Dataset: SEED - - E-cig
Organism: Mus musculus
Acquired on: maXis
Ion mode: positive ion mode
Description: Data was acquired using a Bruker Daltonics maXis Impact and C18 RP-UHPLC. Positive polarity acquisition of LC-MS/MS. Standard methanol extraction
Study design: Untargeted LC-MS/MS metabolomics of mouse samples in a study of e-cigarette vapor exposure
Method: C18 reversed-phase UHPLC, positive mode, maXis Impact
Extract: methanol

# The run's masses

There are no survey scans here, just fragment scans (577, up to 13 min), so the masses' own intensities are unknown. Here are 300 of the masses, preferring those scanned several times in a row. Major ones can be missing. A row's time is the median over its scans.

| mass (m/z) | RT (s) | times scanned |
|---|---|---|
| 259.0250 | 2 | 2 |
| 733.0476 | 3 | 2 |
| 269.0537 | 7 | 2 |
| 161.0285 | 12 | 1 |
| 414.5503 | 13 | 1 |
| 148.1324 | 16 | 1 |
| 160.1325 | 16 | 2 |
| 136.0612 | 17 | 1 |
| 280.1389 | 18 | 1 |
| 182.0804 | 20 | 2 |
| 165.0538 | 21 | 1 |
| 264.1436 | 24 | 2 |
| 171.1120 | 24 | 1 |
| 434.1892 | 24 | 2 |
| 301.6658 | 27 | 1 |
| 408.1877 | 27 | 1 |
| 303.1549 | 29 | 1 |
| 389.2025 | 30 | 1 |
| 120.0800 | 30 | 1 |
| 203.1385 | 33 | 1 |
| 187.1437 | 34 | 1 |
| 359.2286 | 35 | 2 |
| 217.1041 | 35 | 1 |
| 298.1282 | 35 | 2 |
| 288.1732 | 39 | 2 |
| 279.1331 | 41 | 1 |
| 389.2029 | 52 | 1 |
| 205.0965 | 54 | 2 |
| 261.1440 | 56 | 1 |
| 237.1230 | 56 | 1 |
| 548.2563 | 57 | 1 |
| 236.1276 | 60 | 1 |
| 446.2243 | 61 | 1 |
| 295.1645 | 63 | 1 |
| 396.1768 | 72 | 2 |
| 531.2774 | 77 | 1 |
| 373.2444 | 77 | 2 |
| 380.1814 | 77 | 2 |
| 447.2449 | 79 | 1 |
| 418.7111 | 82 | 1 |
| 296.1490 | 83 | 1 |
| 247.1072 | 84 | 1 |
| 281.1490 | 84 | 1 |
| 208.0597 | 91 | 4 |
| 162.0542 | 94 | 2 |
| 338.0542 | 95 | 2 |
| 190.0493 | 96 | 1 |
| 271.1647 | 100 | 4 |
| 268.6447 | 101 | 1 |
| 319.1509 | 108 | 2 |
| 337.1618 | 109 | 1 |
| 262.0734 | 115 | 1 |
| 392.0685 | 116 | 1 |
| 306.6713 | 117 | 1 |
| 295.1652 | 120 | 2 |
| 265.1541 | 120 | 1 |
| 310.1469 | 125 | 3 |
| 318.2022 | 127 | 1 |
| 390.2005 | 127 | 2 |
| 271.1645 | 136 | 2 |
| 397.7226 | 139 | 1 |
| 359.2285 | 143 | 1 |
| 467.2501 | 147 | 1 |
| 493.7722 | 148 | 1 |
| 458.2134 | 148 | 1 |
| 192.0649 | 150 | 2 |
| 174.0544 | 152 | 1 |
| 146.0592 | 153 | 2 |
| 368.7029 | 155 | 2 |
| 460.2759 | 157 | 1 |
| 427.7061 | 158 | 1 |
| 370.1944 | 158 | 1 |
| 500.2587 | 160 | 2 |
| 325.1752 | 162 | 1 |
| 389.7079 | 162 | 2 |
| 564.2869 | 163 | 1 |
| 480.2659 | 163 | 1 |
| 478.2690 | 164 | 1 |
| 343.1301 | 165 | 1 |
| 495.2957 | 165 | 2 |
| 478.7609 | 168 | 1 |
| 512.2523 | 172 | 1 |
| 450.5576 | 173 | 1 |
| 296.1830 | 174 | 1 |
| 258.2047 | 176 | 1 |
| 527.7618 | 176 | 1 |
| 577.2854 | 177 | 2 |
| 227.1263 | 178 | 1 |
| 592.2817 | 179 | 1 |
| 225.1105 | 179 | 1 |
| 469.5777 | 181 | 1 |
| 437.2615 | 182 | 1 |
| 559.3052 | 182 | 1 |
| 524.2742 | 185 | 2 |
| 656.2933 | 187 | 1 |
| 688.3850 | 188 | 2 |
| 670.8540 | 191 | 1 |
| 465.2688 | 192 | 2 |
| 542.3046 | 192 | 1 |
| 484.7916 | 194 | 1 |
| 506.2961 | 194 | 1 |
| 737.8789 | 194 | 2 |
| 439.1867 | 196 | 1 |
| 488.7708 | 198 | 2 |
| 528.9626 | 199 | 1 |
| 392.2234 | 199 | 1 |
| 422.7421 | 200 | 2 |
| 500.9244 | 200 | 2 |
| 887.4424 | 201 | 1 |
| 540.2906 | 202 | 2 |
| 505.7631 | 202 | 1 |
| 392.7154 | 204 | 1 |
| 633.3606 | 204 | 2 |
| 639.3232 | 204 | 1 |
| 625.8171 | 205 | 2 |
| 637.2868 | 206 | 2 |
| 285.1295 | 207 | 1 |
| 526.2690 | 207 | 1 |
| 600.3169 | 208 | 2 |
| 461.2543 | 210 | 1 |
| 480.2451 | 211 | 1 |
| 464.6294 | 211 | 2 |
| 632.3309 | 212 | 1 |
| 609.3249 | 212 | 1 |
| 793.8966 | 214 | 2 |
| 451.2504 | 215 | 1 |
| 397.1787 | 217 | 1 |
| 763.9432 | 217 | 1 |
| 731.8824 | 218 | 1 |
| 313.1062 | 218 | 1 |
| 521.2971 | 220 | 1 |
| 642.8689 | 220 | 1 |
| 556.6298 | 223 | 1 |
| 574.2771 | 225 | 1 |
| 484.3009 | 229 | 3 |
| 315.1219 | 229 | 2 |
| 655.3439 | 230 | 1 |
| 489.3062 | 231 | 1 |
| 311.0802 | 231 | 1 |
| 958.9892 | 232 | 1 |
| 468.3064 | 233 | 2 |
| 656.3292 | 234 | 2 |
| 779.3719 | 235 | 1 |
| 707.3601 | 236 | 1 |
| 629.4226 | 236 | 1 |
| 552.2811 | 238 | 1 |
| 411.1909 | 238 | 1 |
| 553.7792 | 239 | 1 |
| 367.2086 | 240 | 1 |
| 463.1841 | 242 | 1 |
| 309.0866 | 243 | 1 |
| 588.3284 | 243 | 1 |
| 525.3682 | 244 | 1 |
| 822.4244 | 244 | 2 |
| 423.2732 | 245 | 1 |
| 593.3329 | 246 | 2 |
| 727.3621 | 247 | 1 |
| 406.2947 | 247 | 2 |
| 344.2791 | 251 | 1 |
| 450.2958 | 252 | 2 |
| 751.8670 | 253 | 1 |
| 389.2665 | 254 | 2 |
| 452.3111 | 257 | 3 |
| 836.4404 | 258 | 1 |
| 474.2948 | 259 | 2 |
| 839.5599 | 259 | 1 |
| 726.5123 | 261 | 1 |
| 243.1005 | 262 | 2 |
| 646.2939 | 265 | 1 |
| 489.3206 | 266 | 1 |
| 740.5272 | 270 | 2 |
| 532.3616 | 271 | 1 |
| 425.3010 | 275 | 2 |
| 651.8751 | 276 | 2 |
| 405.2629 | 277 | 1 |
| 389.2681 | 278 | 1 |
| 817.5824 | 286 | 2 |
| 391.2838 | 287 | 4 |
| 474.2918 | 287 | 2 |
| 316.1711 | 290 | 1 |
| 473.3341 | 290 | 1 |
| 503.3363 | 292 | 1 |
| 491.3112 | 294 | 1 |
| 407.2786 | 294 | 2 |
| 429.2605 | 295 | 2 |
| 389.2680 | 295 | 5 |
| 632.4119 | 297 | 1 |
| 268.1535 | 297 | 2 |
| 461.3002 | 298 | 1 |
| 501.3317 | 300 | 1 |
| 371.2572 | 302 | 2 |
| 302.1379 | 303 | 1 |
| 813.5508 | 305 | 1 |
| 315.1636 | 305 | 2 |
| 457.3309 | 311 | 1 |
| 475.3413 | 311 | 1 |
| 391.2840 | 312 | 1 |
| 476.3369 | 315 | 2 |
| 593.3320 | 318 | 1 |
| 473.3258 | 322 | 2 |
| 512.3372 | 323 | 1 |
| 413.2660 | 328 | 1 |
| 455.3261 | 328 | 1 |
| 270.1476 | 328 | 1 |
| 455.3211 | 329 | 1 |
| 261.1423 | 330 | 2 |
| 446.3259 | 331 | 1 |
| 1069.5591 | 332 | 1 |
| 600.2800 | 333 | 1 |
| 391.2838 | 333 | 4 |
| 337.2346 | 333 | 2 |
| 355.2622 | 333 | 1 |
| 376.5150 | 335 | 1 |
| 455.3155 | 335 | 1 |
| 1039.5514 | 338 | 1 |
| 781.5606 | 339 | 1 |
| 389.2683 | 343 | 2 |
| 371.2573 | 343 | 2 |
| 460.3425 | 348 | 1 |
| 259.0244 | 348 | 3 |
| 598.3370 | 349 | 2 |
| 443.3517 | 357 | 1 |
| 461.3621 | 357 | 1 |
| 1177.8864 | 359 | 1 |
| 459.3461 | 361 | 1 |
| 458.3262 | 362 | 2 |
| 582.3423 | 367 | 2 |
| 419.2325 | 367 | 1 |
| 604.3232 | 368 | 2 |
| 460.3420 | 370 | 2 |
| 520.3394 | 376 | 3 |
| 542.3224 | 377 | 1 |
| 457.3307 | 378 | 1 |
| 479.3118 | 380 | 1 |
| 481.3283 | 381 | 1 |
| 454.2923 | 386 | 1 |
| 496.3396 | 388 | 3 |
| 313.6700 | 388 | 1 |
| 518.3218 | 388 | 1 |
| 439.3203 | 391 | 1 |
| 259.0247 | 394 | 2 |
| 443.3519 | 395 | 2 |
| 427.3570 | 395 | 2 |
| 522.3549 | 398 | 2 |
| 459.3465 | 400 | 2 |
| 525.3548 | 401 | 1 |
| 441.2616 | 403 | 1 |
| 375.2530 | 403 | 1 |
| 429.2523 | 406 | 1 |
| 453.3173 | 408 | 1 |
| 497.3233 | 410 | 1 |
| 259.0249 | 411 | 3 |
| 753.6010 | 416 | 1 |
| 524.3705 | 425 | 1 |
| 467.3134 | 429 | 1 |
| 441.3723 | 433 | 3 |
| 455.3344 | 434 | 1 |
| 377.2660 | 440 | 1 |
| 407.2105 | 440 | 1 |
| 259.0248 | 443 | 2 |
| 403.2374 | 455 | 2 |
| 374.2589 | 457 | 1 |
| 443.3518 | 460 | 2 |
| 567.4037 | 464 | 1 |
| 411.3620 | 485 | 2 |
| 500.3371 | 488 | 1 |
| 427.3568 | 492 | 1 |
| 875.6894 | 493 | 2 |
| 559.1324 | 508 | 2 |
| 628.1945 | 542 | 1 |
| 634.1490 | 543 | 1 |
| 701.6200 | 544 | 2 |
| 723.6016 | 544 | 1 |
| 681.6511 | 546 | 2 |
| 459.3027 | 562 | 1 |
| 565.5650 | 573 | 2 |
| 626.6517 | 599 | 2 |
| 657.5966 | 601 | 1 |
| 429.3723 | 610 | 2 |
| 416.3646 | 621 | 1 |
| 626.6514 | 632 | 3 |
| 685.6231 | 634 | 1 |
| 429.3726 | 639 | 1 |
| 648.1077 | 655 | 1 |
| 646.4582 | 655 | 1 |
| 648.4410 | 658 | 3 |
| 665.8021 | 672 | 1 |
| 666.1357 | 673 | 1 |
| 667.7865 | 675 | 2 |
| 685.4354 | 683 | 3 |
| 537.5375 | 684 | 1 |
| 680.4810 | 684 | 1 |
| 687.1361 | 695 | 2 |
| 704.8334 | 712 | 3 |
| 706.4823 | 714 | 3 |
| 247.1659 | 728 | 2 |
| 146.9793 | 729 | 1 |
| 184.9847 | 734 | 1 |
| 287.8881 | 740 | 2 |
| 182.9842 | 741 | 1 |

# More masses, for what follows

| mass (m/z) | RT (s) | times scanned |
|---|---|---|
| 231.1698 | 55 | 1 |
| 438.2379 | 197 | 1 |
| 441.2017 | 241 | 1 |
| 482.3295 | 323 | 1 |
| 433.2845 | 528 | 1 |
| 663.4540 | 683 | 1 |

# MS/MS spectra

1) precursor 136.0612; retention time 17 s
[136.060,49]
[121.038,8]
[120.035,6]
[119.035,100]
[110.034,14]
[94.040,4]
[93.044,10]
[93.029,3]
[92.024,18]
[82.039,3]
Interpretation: [M+H]+ of C5H5N5. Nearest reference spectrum Adenine, Nc1ncnc2[nH]cnc12; the fit is partial, so an isomer is as likely.
Peak formulas, by exact mass:
m/z 82.039 C3H4N3+ (loss of C2H2N2)
m/z 92.024 C4H2N3+ (loss of CH4N2)
m/z 94.040 C4H4N3+ (loss of CH2N2)
m/z 119.035 C5H3N4+ (loss of NH3)
m/z 136.060 precursor

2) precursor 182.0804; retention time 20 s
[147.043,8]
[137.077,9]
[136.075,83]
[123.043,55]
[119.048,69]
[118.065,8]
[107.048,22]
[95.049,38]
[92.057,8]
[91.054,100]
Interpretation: Tyrosine, C9H11NO3, [M+H]+, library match (level 2). SMILES NC(Cc1ccc(O)cc1)C(=O)O.
Peak formulas, by exact mass:
m/z 91.054 C7H7+ benzyl/tropylium
m/z 95.049 C6H7O+ (loss of C3H5NO2)
m/z 107.048 C7H7O+ hydroxybenzyl
m/z 118.065 C8H8N+ (loss of CH2O2 + H2O)
m/z 119.048 C8H7O+ (loss of CH5NO2)
m/z 123.043 C7H7O2+ (loss of C2H5NO)
m/z 136.075 C8H10NO+ tyrosine immonium
m/z 147.043 C9H7O2+ (loss of H2O + NH3)

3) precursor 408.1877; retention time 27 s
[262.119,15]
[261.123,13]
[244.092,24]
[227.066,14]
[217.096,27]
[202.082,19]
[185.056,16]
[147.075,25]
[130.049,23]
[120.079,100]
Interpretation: Likely Phe-Asn-Gln, NC(=O)CCC(NC(=O)C(CC(N)=O)NC(=O)C(N)Cc1ccccc1)C(=O)O or a close isomer (C18H25N5O6, [M+H]+). Likely class: Polypeptides.
Peak formulas, by exact mass:
m/z 120.079 C8H10N+
m/z 130.049 C5H8NO3+
m/z 147.075 C5H11N2O3+
m/z 202.082 C7H12N3O4+
m/z 217.096 C12H13N2O2+
m/z 227.066 C12H9N3O2+•
m/z 261.123 C17H15N3+•

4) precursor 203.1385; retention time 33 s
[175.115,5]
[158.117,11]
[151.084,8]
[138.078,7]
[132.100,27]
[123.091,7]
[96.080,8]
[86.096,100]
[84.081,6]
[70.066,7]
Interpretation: Tentatively Ala-Leu, CC(C)CC(NC(=O)C(C)N)C(=O)O or a related isomer (C9H18N2O3, [M+H]+).
Peak formulas, by exact mass:
m/z 84.081 C5H10N+
m/z 86.096 C5H12N+
m/z 96.080 C6H10N+
m/z 123.091 C7H11N2+
m/z 132.100 C6H14NO2+ (loss of C3H5NO)
m/z 158.117 C8H16NO2+ (loss of CH3NO)

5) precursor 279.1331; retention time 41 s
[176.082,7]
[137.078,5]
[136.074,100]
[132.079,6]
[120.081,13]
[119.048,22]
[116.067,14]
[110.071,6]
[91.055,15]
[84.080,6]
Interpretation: Tentatively tyrosyl-proline, NC(Cc1ccc(O)cc1)C(=O)N1CCCC1C(=O)O or a related isomer (C14H18N2O4, [M+H]+). This scan alone may not settle the call.
Peak formulas, by exact mass:
m/z 84.080 C5H10N+
m/z 91.055 C7H7+
m/z 119.048 C8H7O+
m/z 136.074 C8H10NO+

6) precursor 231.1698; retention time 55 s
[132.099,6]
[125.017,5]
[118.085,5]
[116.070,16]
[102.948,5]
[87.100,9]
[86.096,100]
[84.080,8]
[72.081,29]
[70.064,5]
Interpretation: Tentatively H-Ile-Val-OH, CCC(C)C(N)C(=O)NC(C(=O)O)C(C)C or a related isomer (C11H22N2O3, [M+H]+). Likely class: Carboxylic acids and derivatives.
Ranked candidates for C11H22N2O3 [M+H]+:
H-Ile-Val-OH, CCC(C)C(N)C(=O)NC(C(=O)O)C(C)C 0.11
Leucylvaline, CC(C)CC(N)C(=O)NC(C(=O)O)C(C)C 0.09
something else 0.80
Peak formulas, by exact mass:
m/z 72.081 C4H10N+
m/z 84.080 C5H10N+
m/z 86.096 C5H12N+
m/z 116.070 C5H10NO2+

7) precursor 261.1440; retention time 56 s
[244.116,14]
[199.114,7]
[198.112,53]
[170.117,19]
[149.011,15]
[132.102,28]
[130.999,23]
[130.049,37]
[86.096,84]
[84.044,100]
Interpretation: Likely gamma-Glutamylleucine, CC(C)CC(NC(=O)CCC(N)C(=O)O)C(=O)O or a close isomer (C11H20N2O5, [M+H]+). Likely class: Carboxylic acids and derivatives.
Ranked candidates for C11H20N2O5 [M+H]+:
gamma-Glutamylleucine, CC(C)CC(NC(=O)CCC(N)C(=O)O)C(=O)O 0.46
gamma-Glu-Ile, CCC(C)C(NC(=O)CCC(N)C(=O)O)C(=O)O 0.05
CC(C)CC(NC(CCC(N)=O)C(=O)O)C(=O)O 0.04
Glu-Leu, CC(C)CC(NC(=O)C(N)CCC(=O)O)C(=O)O 0.03
something else 0.42
Peak formulas, by exact mass:
m/z 84.044 C4H6NO+
m/z 86.096 C5H12N+
m/z 130.049 C5H8NO3+
m/z 132.102 C6H14NO2+
m/z 170.117 C9H16NO2+ (loss of C2H5NO3)
m/z 244.116 C11H18NO5+ (loss of NH3)

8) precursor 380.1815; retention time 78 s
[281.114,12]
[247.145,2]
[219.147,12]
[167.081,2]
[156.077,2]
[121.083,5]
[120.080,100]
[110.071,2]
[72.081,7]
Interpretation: Tentatively Val-Phe-Asp, CC(C)C(N)C(=O)NC(Cc1ccccc1)C(=O)NC(CC(=O)O)C(=O)O or a related isomer (C18H25N3O6, [M+H]+).
Peak formulas, by exact mass:
m/z 72.081 C4H10N+
m/z 120.080 C8H10N+
m/z 219.147 C13H19N2O+
m/z 281.114 C16H15N3O2+•

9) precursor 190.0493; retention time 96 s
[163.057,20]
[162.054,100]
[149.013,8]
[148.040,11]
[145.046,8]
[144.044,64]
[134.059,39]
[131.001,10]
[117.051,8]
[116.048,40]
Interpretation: [M+H]+ of C10H7NO3, probably Kynurenic acid, O=C(O)c1cc(=O)c2ccccc2[nH]1. This scan alone may not settle the call.
Ranked candidates for C10H7NO3 [M+H]+:
Kynurenic acid, O=C(O)c1cc(=O)c2ccccc2[nH]1 0.74
8-hydroxy-2-quinolinecarboxylic acid, O=C(O)c1ccc2cccc(O)c2n1 0.05
something else 0.21
Peak formulas, by exact mass:
m/z 116.048 C8H6N+ (loss of C2H2O3)
m/z 134.059 C8H8NO+ (loss of C2O2)
m/z 144.044 C9H6NO+ (loss of CH2O2)
m/z 162.054 C9H8NO2+ (loss of CO)

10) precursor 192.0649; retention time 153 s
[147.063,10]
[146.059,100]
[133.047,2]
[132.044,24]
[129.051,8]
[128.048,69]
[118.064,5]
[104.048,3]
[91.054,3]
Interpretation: Putatively (2-oxo-2,3-dihydro-1H-indol-3-yl)acetic acid (C10H9NO3, [M+H]+): O=C(O)CC1C(O)=Nc2ccccc21 Ambiguous: 2-oxo-1,2,3,4-tetrahydroquinoline-4-carboxylic acid (O=C1CC(C(=O)O)c2ccccc2N1) fits too.
Peak formulas, by exact mass:
m/z 91.054 C7H7+
m/z 104.048 C7H6N+ (loss of C3H4O3)
m/z 118.064 C8H8N+ (loss of C2H2O3)
m/z 128.048 C9H6N+ (loss of CH2O2 + H2O)
m/z 132.044 C8H6NO+ (loss of C2H4O2)
m/z 146.059 C9H8NO+ (loss of CH2O2)

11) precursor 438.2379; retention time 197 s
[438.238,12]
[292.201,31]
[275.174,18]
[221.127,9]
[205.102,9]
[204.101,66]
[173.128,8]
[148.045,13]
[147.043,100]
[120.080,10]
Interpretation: Level 3: C25H31N3O4 | [M+H]+ | Dicoumaroyl Spermidine or isomer | O=C(C=Cc1ccc(O)cc1)NCCCCNCCCNC(=O)C=Cc1ccc(O)cc1.
Peak formulas, by exact mass:
m/z 147.043 C9H7O2+
m/z 204.101 C12H14NO2+
m/z 221.127 C12H17N2O2+
m/z 275.174 C16H23N2O2+

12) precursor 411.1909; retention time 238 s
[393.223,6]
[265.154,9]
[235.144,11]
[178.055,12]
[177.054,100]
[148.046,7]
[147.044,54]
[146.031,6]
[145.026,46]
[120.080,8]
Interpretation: [M+H]+ of C23H26N2O5, probably COc1cc(C=CC(=O)NCCCCNC(=O)C=Cc2ccc(O)cc2)ccc1O.
Ranked candidates for C23H26N2O5 [M+H]+:
COc1cc(C=CC(=O)NCCCCNC(=O)C=Cc2ccc(O)cc2)ccc1O 0.71
Coumaroyl feruloylputrescine, COc1cc(C=CC(=O)N(CCCCN)C(=O)C=Cc2ccc(O)cc2)ccc1O 0.04
something else 0.25
Peak formulas, by exact mass:
m/z 120.080 C8H10N+
m/z 147.044 C9H7O2+ coumaroyl acylium
m/z 177.054 C10H9O3+ feruloyl acylium
m/z 235.144 C13H19N2O2+
m/z 265.154 C14H21N2O3+

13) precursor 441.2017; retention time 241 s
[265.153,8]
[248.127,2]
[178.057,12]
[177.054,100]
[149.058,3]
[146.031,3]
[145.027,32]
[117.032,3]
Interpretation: [M+H]+ of C24H28N2O6. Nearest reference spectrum Diferuloyl putrescine, COc1cc(C=CC(=O)NCCCCNC(=O)C=Cc2ccc(O)c(OC)c2)ccc1O; the fit is partial, so an isomer is as likely.
Peak formulas, by exact mass:
m/z 117.032 C8H5O+
m/z 145.027 C9H5O2+
m/z 149.058 C9H9O2+
m/z 177.054 C10H9O3+
m/z 248.127 C14H18NO3+
m/z 265.153 C14H21N2O3+

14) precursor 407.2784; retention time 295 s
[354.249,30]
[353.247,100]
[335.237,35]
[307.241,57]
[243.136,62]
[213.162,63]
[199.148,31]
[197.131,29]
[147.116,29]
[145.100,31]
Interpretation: [M+H]+ of 3-alpha-7-beta-12-keto (C24H38O5); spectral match. CC(CCC(=O)O)C1CCC2C3C(O)CC4CC(O)CCC4(C)C3CC(=O)C12C Regioisomers cannot be ruled out by MS2.
Peak formulas, by exact mass:
m/z 145.100 C11H13+
m/z 147.116 C11H15+
m/z 197.131 C15H17+
m/z 199.148 C15H19+
m/z 213.162 C16H21+
m/z 307.241 C23H31+
m/z 353.247 C24H33O2+ (loss of 3 H2O)

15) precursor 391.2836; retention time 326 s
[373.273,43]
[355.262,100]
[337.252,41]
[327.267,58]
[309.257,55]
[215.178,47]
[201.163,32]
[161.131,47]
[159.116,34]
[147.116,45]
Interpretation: Neutral formula C24H38O4 ([M+H]+); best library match 12-Ketolithocholic acid, SMILES CC(CCC(=O)O)C1CCC2C3CCC4CC(O)CCC4(C)C3CC(=O)C12C.
Peak formulas, by exact mass:
m/z 147.116 C11H15+
m/z 159.116 C12H15+
m/z 161.131 C12H17+
m/z 201.163 C15H21+
m/z 215.178 C16H23+
m/z 309.257 C23H33+
m/z 327.267 C23H35O+ (loss of CH2O2 + H2O)
m/z 337.252 C24H33O+ (loss of 3 H2O)
m/z 355.262 C24H35O2+ (loss of 2 H2O)
m/z 373.273 C24H37O3+ (loss of H2O)

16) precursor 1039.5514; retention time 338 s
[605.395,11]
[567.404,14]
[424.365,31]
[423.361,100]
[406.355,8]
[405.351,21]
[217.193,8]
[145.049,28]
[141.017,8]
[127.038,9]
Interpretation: Likely 3-Rha(1-2)Ara(1-2)GluA-22-DDMP Soyasaponenol B (NMR), CC1=C(O)C(=O)CC(OC2CC(C)(C)CC3C4=CCC5C6(C)CCC(OC7OC(C(=O)O)C(O)C(O)C7OC7OCC(O)C(O)C7OC7OC(C)C(O)C(O)C7O)C(C)(CO)C6CCC5(C)C4(C)CCC23C)O1 or a close isomer (C53H82O20, [M+H]+).
Peak formulas, by exact mass:
m/z 127.038 C6H7O3+
m/z 141.017 C6H5O4+
m/z 145.049 C6H9O4+
m/z 217.193 C16H25+
m/z 405.351 C30H45+
m/z 423.361 C30H47O+

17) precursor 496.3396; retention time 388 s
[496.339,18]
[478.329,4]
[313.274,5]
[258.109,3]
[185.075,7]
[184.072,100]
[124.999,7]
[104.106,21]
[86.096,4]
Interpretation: [M+H]+ of LPC 16:0, C24H50NO7P (rule-based lipid annotation).
Peak formulas, by exact mass:
m/z 86.096 C5H12N+
m/z 104.106 C5H14NO+
m/z 124.999 C2H6O4P+
m/z 184.072 C5H15NO4P+
m/z 478.329 C24H49NO6P+ (loss of H2O)
m/z 496.339 precursor

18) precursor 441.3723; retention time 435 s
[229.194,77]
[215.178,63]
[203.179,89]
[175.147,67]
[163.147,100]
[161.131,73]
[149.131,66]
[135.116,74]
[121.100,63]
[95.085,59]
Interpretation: [M+H]+, C30H48O2, C1C=C2C3CC(C)(C)C=CC3(C)CCC2(C)C2(C)CCC3C(C)(CO)C(O)CCC3(C)C12, Soyaspongenol C [level 2].
Peak formulas, by exact mass:
m/z 95.085 C7H11+
m/z 121.100 C9H13+
m/z 135.116 C10H15+
m/z 149.131 C11H17+
m/z 161.131 C12H17+
m/z 163.147 C12H19+
m/z 175.147 C13H19+
m/z 203.179 C15H23+
m/z 215.178 C16H23+
m/z 229.194 C17H25+

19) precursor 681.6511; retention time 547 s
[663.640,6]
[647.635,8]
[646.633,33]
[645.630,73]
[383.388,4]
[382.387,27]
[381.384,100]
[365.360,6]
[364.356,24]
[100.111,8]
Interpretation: Tentatively CCCCCCC(O)CCCCCCCCCCC(=O)NCCCCCCNC(=O)CCCCCCCCCCC(O)CCCCCC or a related isomer (C42H84N2O4, [M+H]+).
Peak formulas, by exact mass:
m/z 100.111 C6H14N+
m/z 364.356 C24H46NO+
m/z 381.384 C24H49N2O+

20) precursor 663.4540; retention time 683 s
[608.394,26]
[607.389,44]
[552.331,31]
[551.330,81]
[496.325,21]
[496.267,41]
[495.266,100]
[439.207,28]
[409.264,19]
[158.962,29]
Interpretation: [M+H]+ of C42H63O4P, probably Tris(2,4-di-tert-butylphenyl)phosphate, CC(C)(C)c1ccc(OP(=O)(Oc2ccc(C(C)(C)C)cc2C(C)(C)C)Oc2ccc(C(C)(C)C)cc2C(C)(C)C)c(C(C)(C)C)c1.

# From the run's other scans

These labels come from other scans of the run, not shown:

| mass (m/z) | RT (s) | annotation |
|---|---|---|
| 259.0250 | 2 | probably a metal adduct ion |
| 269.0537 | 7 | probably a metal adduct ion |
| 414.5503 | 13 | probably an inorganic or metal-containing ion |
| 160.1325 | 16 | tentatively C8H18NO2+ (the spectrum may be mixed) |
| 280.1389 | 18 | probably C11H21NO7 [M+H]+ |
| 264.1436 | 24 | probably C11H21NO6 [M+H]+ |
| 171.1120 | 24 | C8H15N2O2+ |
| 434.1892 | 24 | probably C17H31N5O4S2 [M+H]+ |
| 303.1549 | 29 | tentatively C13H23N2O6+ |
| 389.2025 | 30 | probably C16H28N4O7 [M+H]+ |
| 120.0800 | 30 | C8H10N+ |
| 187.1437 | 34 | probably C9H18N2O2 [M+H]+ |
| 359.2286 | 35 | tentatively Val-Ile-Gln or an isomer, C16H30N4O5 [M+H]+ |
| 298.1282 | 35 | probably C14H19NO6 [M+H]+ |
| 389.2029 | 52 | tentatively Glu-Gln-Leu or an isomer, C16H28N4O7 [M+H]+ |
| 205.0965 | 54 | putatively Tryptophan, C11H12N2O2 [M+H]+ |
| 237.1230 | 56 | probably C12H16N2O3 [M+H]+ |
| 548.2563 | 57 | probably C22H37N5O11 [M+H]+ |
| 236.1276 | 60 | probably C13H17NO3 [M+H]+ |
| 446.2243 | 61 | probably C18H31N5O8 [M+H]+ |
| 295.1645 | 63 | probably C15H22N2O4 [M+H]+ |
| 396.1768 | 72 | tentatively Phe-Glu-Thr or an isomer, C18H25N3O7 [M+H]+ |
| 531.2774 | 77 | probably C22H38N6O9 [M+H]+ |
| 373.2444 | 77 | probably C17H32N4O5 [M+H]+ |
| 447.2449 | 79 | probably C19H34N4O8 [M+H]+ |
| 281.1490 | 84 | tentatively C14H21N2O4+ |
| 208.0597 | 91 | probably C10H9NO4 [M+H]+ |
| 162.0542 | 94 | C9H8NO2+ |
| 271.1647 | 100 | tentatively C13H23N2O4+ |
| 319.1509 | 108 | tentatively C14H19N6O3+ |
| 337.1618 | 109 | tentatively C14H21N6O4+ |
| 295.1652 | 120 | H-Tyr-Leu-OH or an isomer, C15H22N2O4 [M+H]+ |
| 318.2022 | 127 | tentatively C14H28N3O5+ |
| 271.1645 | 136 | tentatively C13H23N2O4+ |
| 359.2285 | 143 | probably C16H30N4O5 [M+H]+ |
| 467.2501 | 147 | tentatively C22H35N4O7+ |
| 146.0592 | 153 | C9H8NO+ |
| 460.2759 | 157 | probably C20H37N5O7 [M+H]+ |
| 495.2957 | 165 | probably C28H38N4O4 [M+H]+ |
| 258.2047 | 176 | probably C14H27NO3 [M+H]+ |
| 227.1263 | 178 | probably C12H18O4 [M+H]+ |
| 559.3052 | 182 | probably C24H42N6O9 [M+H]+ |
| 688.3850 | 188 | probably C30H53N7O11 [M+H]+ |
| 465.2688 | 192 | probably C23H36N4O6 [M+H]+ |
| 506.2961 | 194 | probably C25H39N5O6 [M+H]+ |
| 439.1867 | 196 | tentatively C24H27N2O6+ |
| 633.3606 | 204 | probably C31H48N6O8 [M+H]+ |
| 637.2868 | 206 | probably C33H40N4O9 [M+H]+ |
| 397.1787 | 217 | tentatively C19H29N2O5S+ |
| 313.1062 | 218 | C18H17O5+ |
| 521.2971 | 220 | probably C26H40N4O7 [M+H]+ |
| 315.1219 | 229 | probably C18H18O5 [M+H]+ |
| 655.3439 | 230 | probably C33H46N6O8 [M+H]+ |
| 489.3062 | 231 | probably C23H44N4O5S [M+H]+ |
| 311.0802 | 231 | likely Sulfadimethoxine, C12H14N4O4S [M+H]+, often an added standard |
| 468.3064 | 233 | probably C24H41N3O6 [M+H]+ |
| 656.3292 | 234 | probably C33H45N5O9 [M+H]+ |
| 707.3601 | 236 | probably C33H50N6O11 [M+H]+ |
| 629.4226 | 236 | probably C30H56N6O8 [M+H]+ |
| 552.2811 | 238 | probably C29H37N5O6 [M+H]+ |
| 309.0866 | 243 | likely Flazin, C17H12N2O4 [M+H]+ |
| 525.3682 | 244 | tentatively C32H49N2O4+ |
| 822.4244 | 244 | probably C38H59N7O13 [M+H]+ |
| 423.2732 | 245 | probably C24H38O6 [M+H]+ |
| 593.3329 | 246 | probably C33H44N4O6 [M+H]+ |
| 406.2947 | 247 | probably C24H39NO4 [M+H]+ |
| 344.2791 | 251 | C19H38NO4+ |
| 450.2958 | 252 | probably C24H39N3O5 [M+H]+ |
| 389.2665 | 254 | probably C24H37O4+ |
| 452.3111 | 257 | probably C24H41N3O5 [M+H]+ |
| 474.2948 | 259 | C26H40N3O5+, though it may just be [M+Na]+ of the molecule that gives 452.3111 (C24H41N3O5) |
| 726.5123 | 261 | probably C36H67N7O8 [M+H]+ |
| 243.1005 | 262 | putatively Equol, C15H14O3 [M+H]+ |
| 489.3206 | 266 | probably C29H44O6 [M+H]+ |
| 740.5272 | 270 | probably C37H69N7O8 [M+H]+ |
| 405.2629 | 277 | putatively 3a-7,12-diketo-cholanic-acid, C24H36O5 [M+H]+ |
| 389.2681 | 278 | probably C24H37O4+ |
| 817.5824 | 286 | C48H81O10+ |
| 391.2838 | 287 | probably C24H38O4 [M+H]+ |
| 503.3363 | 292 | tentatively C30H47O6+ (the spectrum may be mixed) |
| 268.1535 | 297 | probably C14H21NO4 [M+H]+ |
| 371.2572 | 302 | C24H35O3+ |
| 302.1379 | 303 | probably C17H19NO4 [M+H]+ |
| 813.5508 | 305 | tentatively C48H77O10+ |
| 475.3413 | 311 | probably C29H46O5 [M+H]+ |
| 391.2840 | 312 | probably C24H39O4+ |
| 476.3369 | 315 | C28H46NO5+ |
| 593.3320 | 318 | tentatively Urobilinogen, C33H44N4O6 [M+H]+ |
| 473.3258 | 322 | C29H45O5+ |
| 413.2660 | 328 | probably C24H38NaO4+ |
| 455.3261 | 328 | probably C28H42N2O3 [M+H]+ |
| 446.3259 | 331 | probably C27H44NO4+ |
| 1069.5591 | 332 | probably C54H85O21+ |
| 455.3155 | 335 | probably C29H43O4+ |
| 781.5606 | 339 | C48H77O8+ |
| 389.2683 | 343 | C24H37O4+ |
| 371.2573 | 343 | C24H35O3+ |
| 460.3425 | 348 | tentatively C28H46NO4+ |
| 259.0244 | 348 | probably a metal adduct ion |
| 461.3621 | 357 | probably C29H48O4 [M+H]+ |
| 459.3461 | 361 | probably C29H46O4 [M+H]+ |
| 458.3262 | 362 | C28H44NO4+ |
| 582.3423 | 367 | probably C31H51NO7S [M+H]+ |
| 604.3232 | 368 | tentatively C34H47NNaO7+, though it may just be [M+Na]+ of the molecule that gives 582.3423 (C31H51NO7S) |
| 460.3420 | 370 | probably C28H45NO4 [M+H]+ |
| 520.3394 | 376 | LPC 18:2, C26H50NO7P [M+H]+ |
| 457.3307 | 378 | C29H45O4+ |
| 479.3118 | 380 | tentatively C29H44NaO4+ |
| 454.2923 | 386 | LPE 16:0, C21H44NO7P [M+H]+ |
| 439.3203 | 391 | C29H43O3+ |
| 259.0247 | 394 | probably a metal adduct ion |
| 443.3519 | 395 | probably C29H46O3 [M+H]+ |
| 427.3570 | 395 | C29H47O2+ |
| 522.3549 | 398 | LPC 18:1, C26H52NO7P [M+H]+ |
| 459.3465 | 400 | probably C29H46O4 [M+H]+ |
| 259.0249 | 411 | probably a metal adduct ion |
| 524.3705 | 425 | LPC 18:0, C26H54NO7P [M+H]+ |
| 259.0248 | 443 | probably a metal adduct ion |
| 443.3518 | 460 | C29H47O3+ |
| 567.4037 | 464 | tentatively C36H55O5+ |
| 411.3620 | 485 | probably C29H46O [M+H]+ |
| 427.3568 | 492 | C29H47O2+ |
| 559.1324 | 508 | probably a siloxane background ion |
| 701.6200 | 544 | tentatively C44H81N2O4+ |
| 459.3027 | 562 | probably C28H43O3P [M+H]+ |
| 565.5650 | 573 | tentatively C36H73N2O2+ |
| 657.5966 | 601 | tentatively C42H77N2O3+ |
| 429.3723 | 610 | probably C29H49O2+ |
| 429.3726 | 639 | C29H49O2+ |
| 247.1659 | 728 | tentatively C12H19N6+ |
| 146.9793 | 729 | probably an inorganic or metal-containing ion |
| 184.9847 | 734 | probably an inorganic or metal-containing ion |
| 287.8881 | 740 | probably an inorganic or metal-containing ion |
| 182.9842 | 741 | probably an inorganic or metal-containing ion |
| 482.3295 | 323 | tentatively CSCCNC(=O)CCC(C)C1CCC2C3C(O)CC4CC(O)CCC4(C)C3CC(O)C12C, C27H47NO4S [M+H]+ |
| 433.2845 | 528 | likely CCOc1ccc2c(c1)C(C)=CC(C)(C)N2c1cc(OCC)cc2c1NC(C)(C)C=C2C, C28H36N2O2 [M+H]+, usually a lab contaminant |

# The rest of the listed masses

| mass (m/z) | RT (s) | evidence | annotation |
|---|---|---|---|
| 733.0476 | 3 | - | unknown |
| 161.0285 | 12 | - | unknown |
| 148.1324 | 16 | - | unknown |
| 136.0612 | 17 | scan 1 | tentatively Adenine or an isomer, C5H5N5 [M+H]+ |
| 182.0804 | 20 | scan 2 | putatively Tyrosine, C9H11NO3 [M+H]+ |
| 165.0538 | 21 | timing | probably [M+H-NH3]+ of the molecule that gives 182.0804 (putatively Tyrosine) |
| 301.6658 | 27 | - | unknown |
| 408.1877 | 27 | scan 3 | likely Phe-Asn-Gln or an isomer, C18H25N5O6 [M+H]+ |
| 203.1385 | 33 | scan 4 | tentatively Ala-Leu or an isomer, C9H18N2O3 [M+H]+ |
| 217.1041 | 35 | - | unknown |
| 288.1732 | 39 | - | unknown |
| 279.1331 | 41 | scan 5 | tentatively tyrosyl-proline or an isomer, C14H18N2O4 [M+H]+ |
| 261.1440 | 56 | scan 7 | likely gamma-Glutamylleucine or an isomer, C11H20N2O5 [M+H]+ |
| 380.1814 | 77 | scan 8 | tentatively Val-Phe-Asp or an isomer, C18H25N3O6 [M+H]+ |
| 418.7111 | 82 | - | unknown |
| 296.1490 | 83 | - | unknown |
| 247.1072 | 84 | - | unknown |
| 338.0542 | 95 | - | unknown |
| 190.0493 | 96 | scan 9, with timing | likely Kynurenic acid, C10H7NO3 [M+H]+, though it may just be [M+H-H2O]+ of the molecule that gives 208.0597 (C10H9NO4) |
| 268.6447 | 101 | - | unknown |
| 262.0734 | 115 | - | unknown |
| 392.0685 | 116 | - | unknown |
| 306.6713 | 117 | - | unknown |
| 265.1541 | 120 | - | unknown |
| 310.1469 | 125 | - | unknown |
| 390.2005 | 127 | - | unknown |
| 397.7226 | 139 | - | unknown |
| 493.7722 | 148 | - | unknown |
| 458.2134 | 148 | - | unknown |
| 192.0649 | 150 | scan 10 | putatively (2-oxo-2,3-dihydro-1H-indol-3-yl)acetic acid or an isomer, C10H9NO3 [M+H]+ |
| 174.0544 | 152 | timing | probably [M+H-H2O]+ of the molecule that gives 192.0649 (putatively (2-oxo-2,3-dihydro-1H-indol-3-yl)acetic acid or an isomer) |
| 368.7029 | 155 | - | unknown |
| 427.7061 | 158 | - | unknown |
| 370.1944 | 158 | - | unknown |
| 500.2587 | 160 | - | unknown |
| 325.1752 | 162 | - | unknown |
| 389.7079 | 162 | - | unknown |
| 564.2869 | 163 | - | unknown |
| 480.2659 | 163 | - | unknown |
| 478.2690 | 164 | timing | probably [M+H-NH3]+ of the molecule that gives 495.2957 (C28H38N4O4) |
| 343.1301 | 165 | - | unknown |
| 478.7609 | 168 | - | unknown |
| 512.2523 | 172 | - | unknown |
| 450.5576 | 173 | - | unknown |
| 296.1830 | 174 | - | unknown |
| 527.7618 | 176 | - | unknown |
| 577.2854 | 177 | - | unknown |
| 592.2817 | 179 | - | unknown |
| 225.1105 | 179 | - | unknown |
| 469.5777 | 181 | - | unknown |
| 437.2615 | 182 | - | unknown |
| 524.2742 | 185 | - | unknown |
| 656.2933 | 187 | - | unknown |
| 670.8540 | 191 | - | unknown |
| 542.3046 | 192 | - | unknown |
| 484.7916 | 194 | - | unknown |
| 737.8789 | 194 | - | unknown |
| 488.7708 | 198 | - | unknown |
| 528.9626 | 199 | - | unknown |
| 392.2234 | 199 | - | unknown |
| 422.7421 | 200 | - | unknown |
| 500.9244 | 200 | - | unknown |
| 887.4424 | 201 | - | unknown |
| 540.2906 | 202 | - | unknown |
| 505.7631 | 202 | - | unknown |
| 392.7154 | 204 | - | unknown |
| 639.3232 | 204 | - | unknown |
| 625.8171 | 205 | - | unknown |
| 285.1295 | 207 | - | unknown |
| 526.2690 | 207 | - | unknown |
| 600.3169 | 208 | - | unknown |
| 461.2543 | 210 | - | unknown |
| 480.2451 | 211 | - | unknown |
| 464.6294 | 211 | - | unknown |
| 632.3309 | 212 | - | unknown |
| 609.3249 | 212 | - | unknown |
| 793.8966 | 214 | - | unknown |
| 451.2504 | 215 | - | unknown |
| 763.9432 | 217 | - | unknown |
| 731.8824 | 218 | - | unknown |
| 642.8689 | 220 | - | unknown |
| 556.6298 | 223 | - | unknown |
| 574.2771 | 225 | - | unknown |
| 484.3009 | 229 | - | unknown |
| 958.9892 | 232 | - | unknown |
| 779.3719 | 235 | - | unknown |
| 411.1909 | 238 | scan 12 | likely COc1cc(C=CC(=O)NCCCCNC(=O)C=Cc2ccc(O)cc2)ccc1O, C23H26N2O5 [M+H]+ |
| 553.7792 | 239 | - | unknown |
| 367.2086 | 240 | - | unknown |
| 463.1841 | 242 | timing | probably [M+Na]+ of the molecule that gives 441.2017 (tentatively Diferuloyl putrescine or an isomer) |
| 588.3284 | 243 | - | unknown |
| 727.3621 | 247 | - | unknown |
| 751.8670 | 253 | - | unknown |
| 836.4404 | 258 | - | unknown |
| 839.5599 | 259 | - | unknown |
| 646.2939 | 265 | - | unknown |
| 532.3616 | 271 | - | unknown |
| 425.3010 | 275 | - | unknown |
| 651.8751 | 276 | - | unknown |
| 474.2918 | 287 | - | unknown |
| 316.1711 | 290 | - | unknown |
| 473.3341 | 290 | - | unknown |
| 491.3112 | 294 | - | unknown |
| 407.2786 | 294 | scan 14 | putatively 3-alpha-7-beta-12-keto, C24H38O5 [M+H]+ |
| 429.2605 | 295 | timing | probably [M+Na]+ of the molecule that gives 407.2786 (putatively 3-alpha-7-beta-12-keto) |
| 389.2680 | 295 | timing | probably [M+H-H2O]+ of the molecule that gives 407.2786 (putatively 3-alpha-7-beta-12-keto) |
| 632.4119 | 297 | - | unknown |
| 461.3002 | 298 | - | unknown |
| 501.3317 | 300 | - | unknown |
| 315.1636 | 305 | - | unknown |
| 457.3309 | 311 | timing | probably [M+H-H2O]+ of the molecule that gives 475.3413 (C29H46O5) |
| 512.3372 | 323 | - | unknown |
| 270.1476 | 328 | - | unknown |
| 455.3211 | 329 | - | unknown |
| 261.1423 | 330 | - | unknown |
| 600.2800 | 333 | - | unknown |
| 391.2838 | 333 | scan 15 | putatively 12-Ketolithocholic acid, C24H38O4 [M+H]+ |
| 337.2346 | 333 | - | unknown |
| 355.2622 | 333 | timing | probably [M+H-2H2O]+ of the molecule that gives 391.2838 (putatively 12-Ketolithocholic acid) |
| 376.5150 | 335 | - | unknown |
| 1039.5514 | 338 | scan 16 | likely 3-Rha(1-2)Ara(1-2)GluA-22-DDMP Soyasaponenol B (NMR) or an isomer, C53H82O20 [M+H]+ |
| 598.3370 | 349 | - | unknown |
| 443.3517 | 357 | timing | probably [M+H-H2O]+ of the molecule that gives 461.3621 (C29H48O4) |
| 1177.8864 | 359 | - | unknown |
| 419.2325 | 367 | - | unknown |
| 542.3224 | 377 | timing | probably [M+Na]+ of the molecule that gives 520.3394 (LPC 18:2) |
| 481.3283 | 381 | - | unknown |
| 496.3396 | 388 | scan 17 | LPC 16:0, C24H50NO7P [M+H]+ |
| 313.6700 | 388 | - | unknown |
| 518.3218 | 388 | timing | probably [M+Na]+ of the molecule that gives 496.3396 (LPC 16:0) |
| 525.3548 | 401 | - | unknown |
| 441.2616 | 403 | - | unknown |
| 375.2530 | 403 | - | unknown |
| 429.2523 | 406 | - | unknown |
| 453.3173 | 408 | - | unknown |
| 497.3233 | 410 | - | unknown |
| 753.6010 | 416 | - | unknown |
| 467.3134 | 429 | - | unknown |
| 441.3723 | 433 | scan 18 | putatively Soyaspongenol C, C30H48O2 [M+H]+ |
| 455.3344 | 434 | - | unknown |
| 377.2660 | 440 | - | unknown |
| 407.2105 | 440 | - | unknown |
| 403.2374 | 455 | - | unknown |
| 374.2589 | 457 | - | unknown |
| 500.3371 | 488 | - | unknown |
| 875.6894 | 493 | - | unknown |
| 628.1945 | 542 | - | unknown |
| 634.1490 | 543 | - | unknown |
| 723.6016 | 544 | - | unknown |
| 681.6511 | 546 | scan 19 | tentatively CCCCCCC(O)CCCCCCCCCCC(=O)NCCCCCCNC(=O)CCCCCCCCCCC(O)CCCCCC or an isomer, C42H84N2O4 [M+H]+, usually a lab contaminant |
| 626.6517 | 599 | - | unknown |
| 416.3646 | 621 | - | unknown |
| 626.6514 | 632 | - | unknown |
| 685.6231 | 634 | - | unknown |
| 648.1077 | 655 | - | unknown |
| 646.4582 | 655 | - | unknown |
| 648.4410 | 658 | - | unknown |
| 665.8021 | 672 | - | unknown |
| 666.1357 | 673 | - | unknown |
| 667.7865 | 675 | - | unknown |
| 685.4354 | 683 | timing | probably [M+Na]+ of the molecule that gives 663.4540 (likely Tris(2,4-di-tert-butylphenyl)phosphate), usually a lab contaminant |
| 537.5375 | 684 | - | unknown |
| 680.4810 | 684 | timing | probably [M+NH4]+ of the molecule that gives 663.4540 (likely Tris(2,4-di-tert-butylphenyl)phosphate), usually a lab contaminant |
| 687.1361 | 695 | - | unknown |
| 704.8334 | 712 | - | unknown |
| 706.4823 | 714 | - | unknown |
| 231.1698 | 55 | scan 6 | tentatively H-Ile-Val-OH or an isomer, C11H22N2O3 [M+H]+ |
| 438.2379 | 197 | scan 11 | tentatively Dicoumaroyl Spermidine or an isomer, C25H31N3O4 [M+H]+ |
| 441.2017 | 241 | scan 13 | tentatively Diferuloyl putrescine or an isomer, C24H28N2O6 [M+H]+ |
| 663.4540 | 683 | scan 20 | likely Tris(2,4-di-tert-butylphenyl)phosphate, C42H63O4P [M+H]+, usually a lab contaminant |

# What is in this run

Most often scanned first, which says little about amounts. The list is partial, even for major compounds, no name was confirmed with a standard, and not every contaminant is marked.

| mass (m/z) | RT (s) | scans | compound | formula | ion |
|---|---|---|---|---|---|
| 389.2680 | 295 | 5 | putatively 3-alpha-7-beta-12-keto | C24H38O5 | probably [M+H-H2O]+ |
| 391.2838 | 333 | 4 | putatively 12-Ketolithocholic acid | C24H38O4 | [M+H]+ |
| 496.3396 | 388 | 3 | LPC 16:0 | C24H50NO7P | [M+H]+ |
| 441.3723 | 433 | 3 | putatively Soyaspongenol C | C30H48O2 | [M+H]+ |
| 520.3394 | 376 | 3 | LPC 18:2 | C26H50NO7P | [M+H]+ |
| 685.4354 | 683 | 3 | likely Tris(2,4-di-tert-butylphenyl)phosphate, usually a lab contaminant | C42H63O4P | probably [M+Na]+ |
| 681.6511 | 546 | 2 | tentatively CCCCCCC(O)CCCCCCCCCCC(=O)NCCCCCCNC(=O)CCCCCCCCCCC(O)CCCCCC or an isomer, usually a lab contaminant | C42H84N2O4 | [M+H]+ |
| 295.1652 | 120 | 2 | H-Tyr-Leu-OH or an isomer | C15H22N2O4 | [M+H]+ |
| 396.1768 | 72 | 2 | tentatively Phe-Glu-Thr or an isomer | C18H25N3O7 | [M+H]+ |
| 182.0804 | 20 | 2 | putatively Tyrosine | C9H11NO3 | [M+H]+ |
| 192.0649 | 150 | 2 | putatively (2-oxo-2,3-dihydro-1H-indol-3-yl)acetic acid or an isomer | C10H9NO3 | [M+H]+ |
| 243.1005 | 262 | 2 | putatively Equol | C15H14O3 | [M+H]+ |
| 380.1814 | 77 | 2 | tentatively Val-Phe-Asp or an isomer | C18H25N3O6 | [M+H]+ |
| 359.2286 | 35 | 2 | tentatively Val-Ile-Gln or an isomer | C16H30N4O5 | [M+H]+ |
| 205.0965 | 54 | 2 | putatively Tryptophan | C11H12N2O2 | [M+H]+ |
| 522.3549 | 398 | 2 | LPC 18:1 | C26H52NO7P | [M+H]+ |
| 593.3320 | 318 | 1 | tentatively Urobilinogen | C33H44N4O6 | [M+H]+ |
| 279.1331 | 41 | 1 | tentatively tyrosyl-proline or an isomer | C14H18N2O4 | [M+H]+ |
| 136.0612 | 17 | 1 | tentatively Adenine or an isomer | C5H5N5 | [M+H]+ |
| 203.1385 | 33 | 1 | tentatively Ala-Leu or an isomer | C9H18N2O3 | [M+H]+ |
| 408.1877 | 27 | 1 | likely Phe-Asn-Gln or an isomer | C18H25N5O6 | [M+H]+ |
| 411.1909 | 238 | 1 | likely COc1cc(C=CC(=O)NCCCCNC(=O)C=Cc2ccc(O)cc2)ccc1O | C23H26N2O5 | [M+H]+ |
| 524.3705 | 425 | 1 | LPC 18:0 | C26H54NO7P | [M+H]+ |
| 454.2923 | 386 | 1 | LPE 16:0 | C21H44NO7P | [M+H]+ |
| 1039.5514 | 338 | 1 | likely 3-Rha(1-2)Ara(1-2)GluA-22-DDMP Soyasaponenol B (NMR) or an isomer | C53H82O20 | [M+H]+ |
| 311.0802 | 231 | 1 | likely Sulfadimethoxine, often an added standard | C12H14N4O4S | [M+H]+ |
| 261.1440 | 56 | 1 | likely gamma-Glutamylleucine or an isomer | C11H20N2O5 | [M+H]+ |
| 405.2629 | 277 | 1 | putatively 3a-7,12-diketo-cholanic-acid | C24H36O5 | [M+H]+ |
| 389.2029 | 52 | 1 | tentatively Glu-Gln-Leu or an isomer | C16H28N4O7 | [M+H]+ |
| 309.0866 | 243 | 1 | likely Flazin | C17H12N2O4 | [M+H]+ |
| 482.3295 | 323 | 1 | tentatively CSCCNC(=O)CCC(C)C1CCC2C3C(O)CC4CC(O)CCC4(C)C3CC(O)C12C | C27H47NO4S | [M+H]+ |
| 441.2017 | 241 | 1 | tentatively Diferuloyl putrescine or an isomer | C24H28N2O6 | [M+H]+ |
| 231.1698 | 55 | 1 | tentatively H-Ile-Val-OH or an isomer | C11H22N2O3 | [M+H]+ |
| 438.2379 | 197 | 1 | tentatively Dicoumaroyl Spermidine or an isomer | C25H31N3O4 | [M+H]+ |
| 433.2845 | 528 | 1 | likely CCOc1ccc2c(c1)C(C)=CC(C)(C)N2c1cc(OCC)cc2c1NC(C)(C)C=C2C, usually a lab contaminant | C28H36N2O2 | [M+H]+ |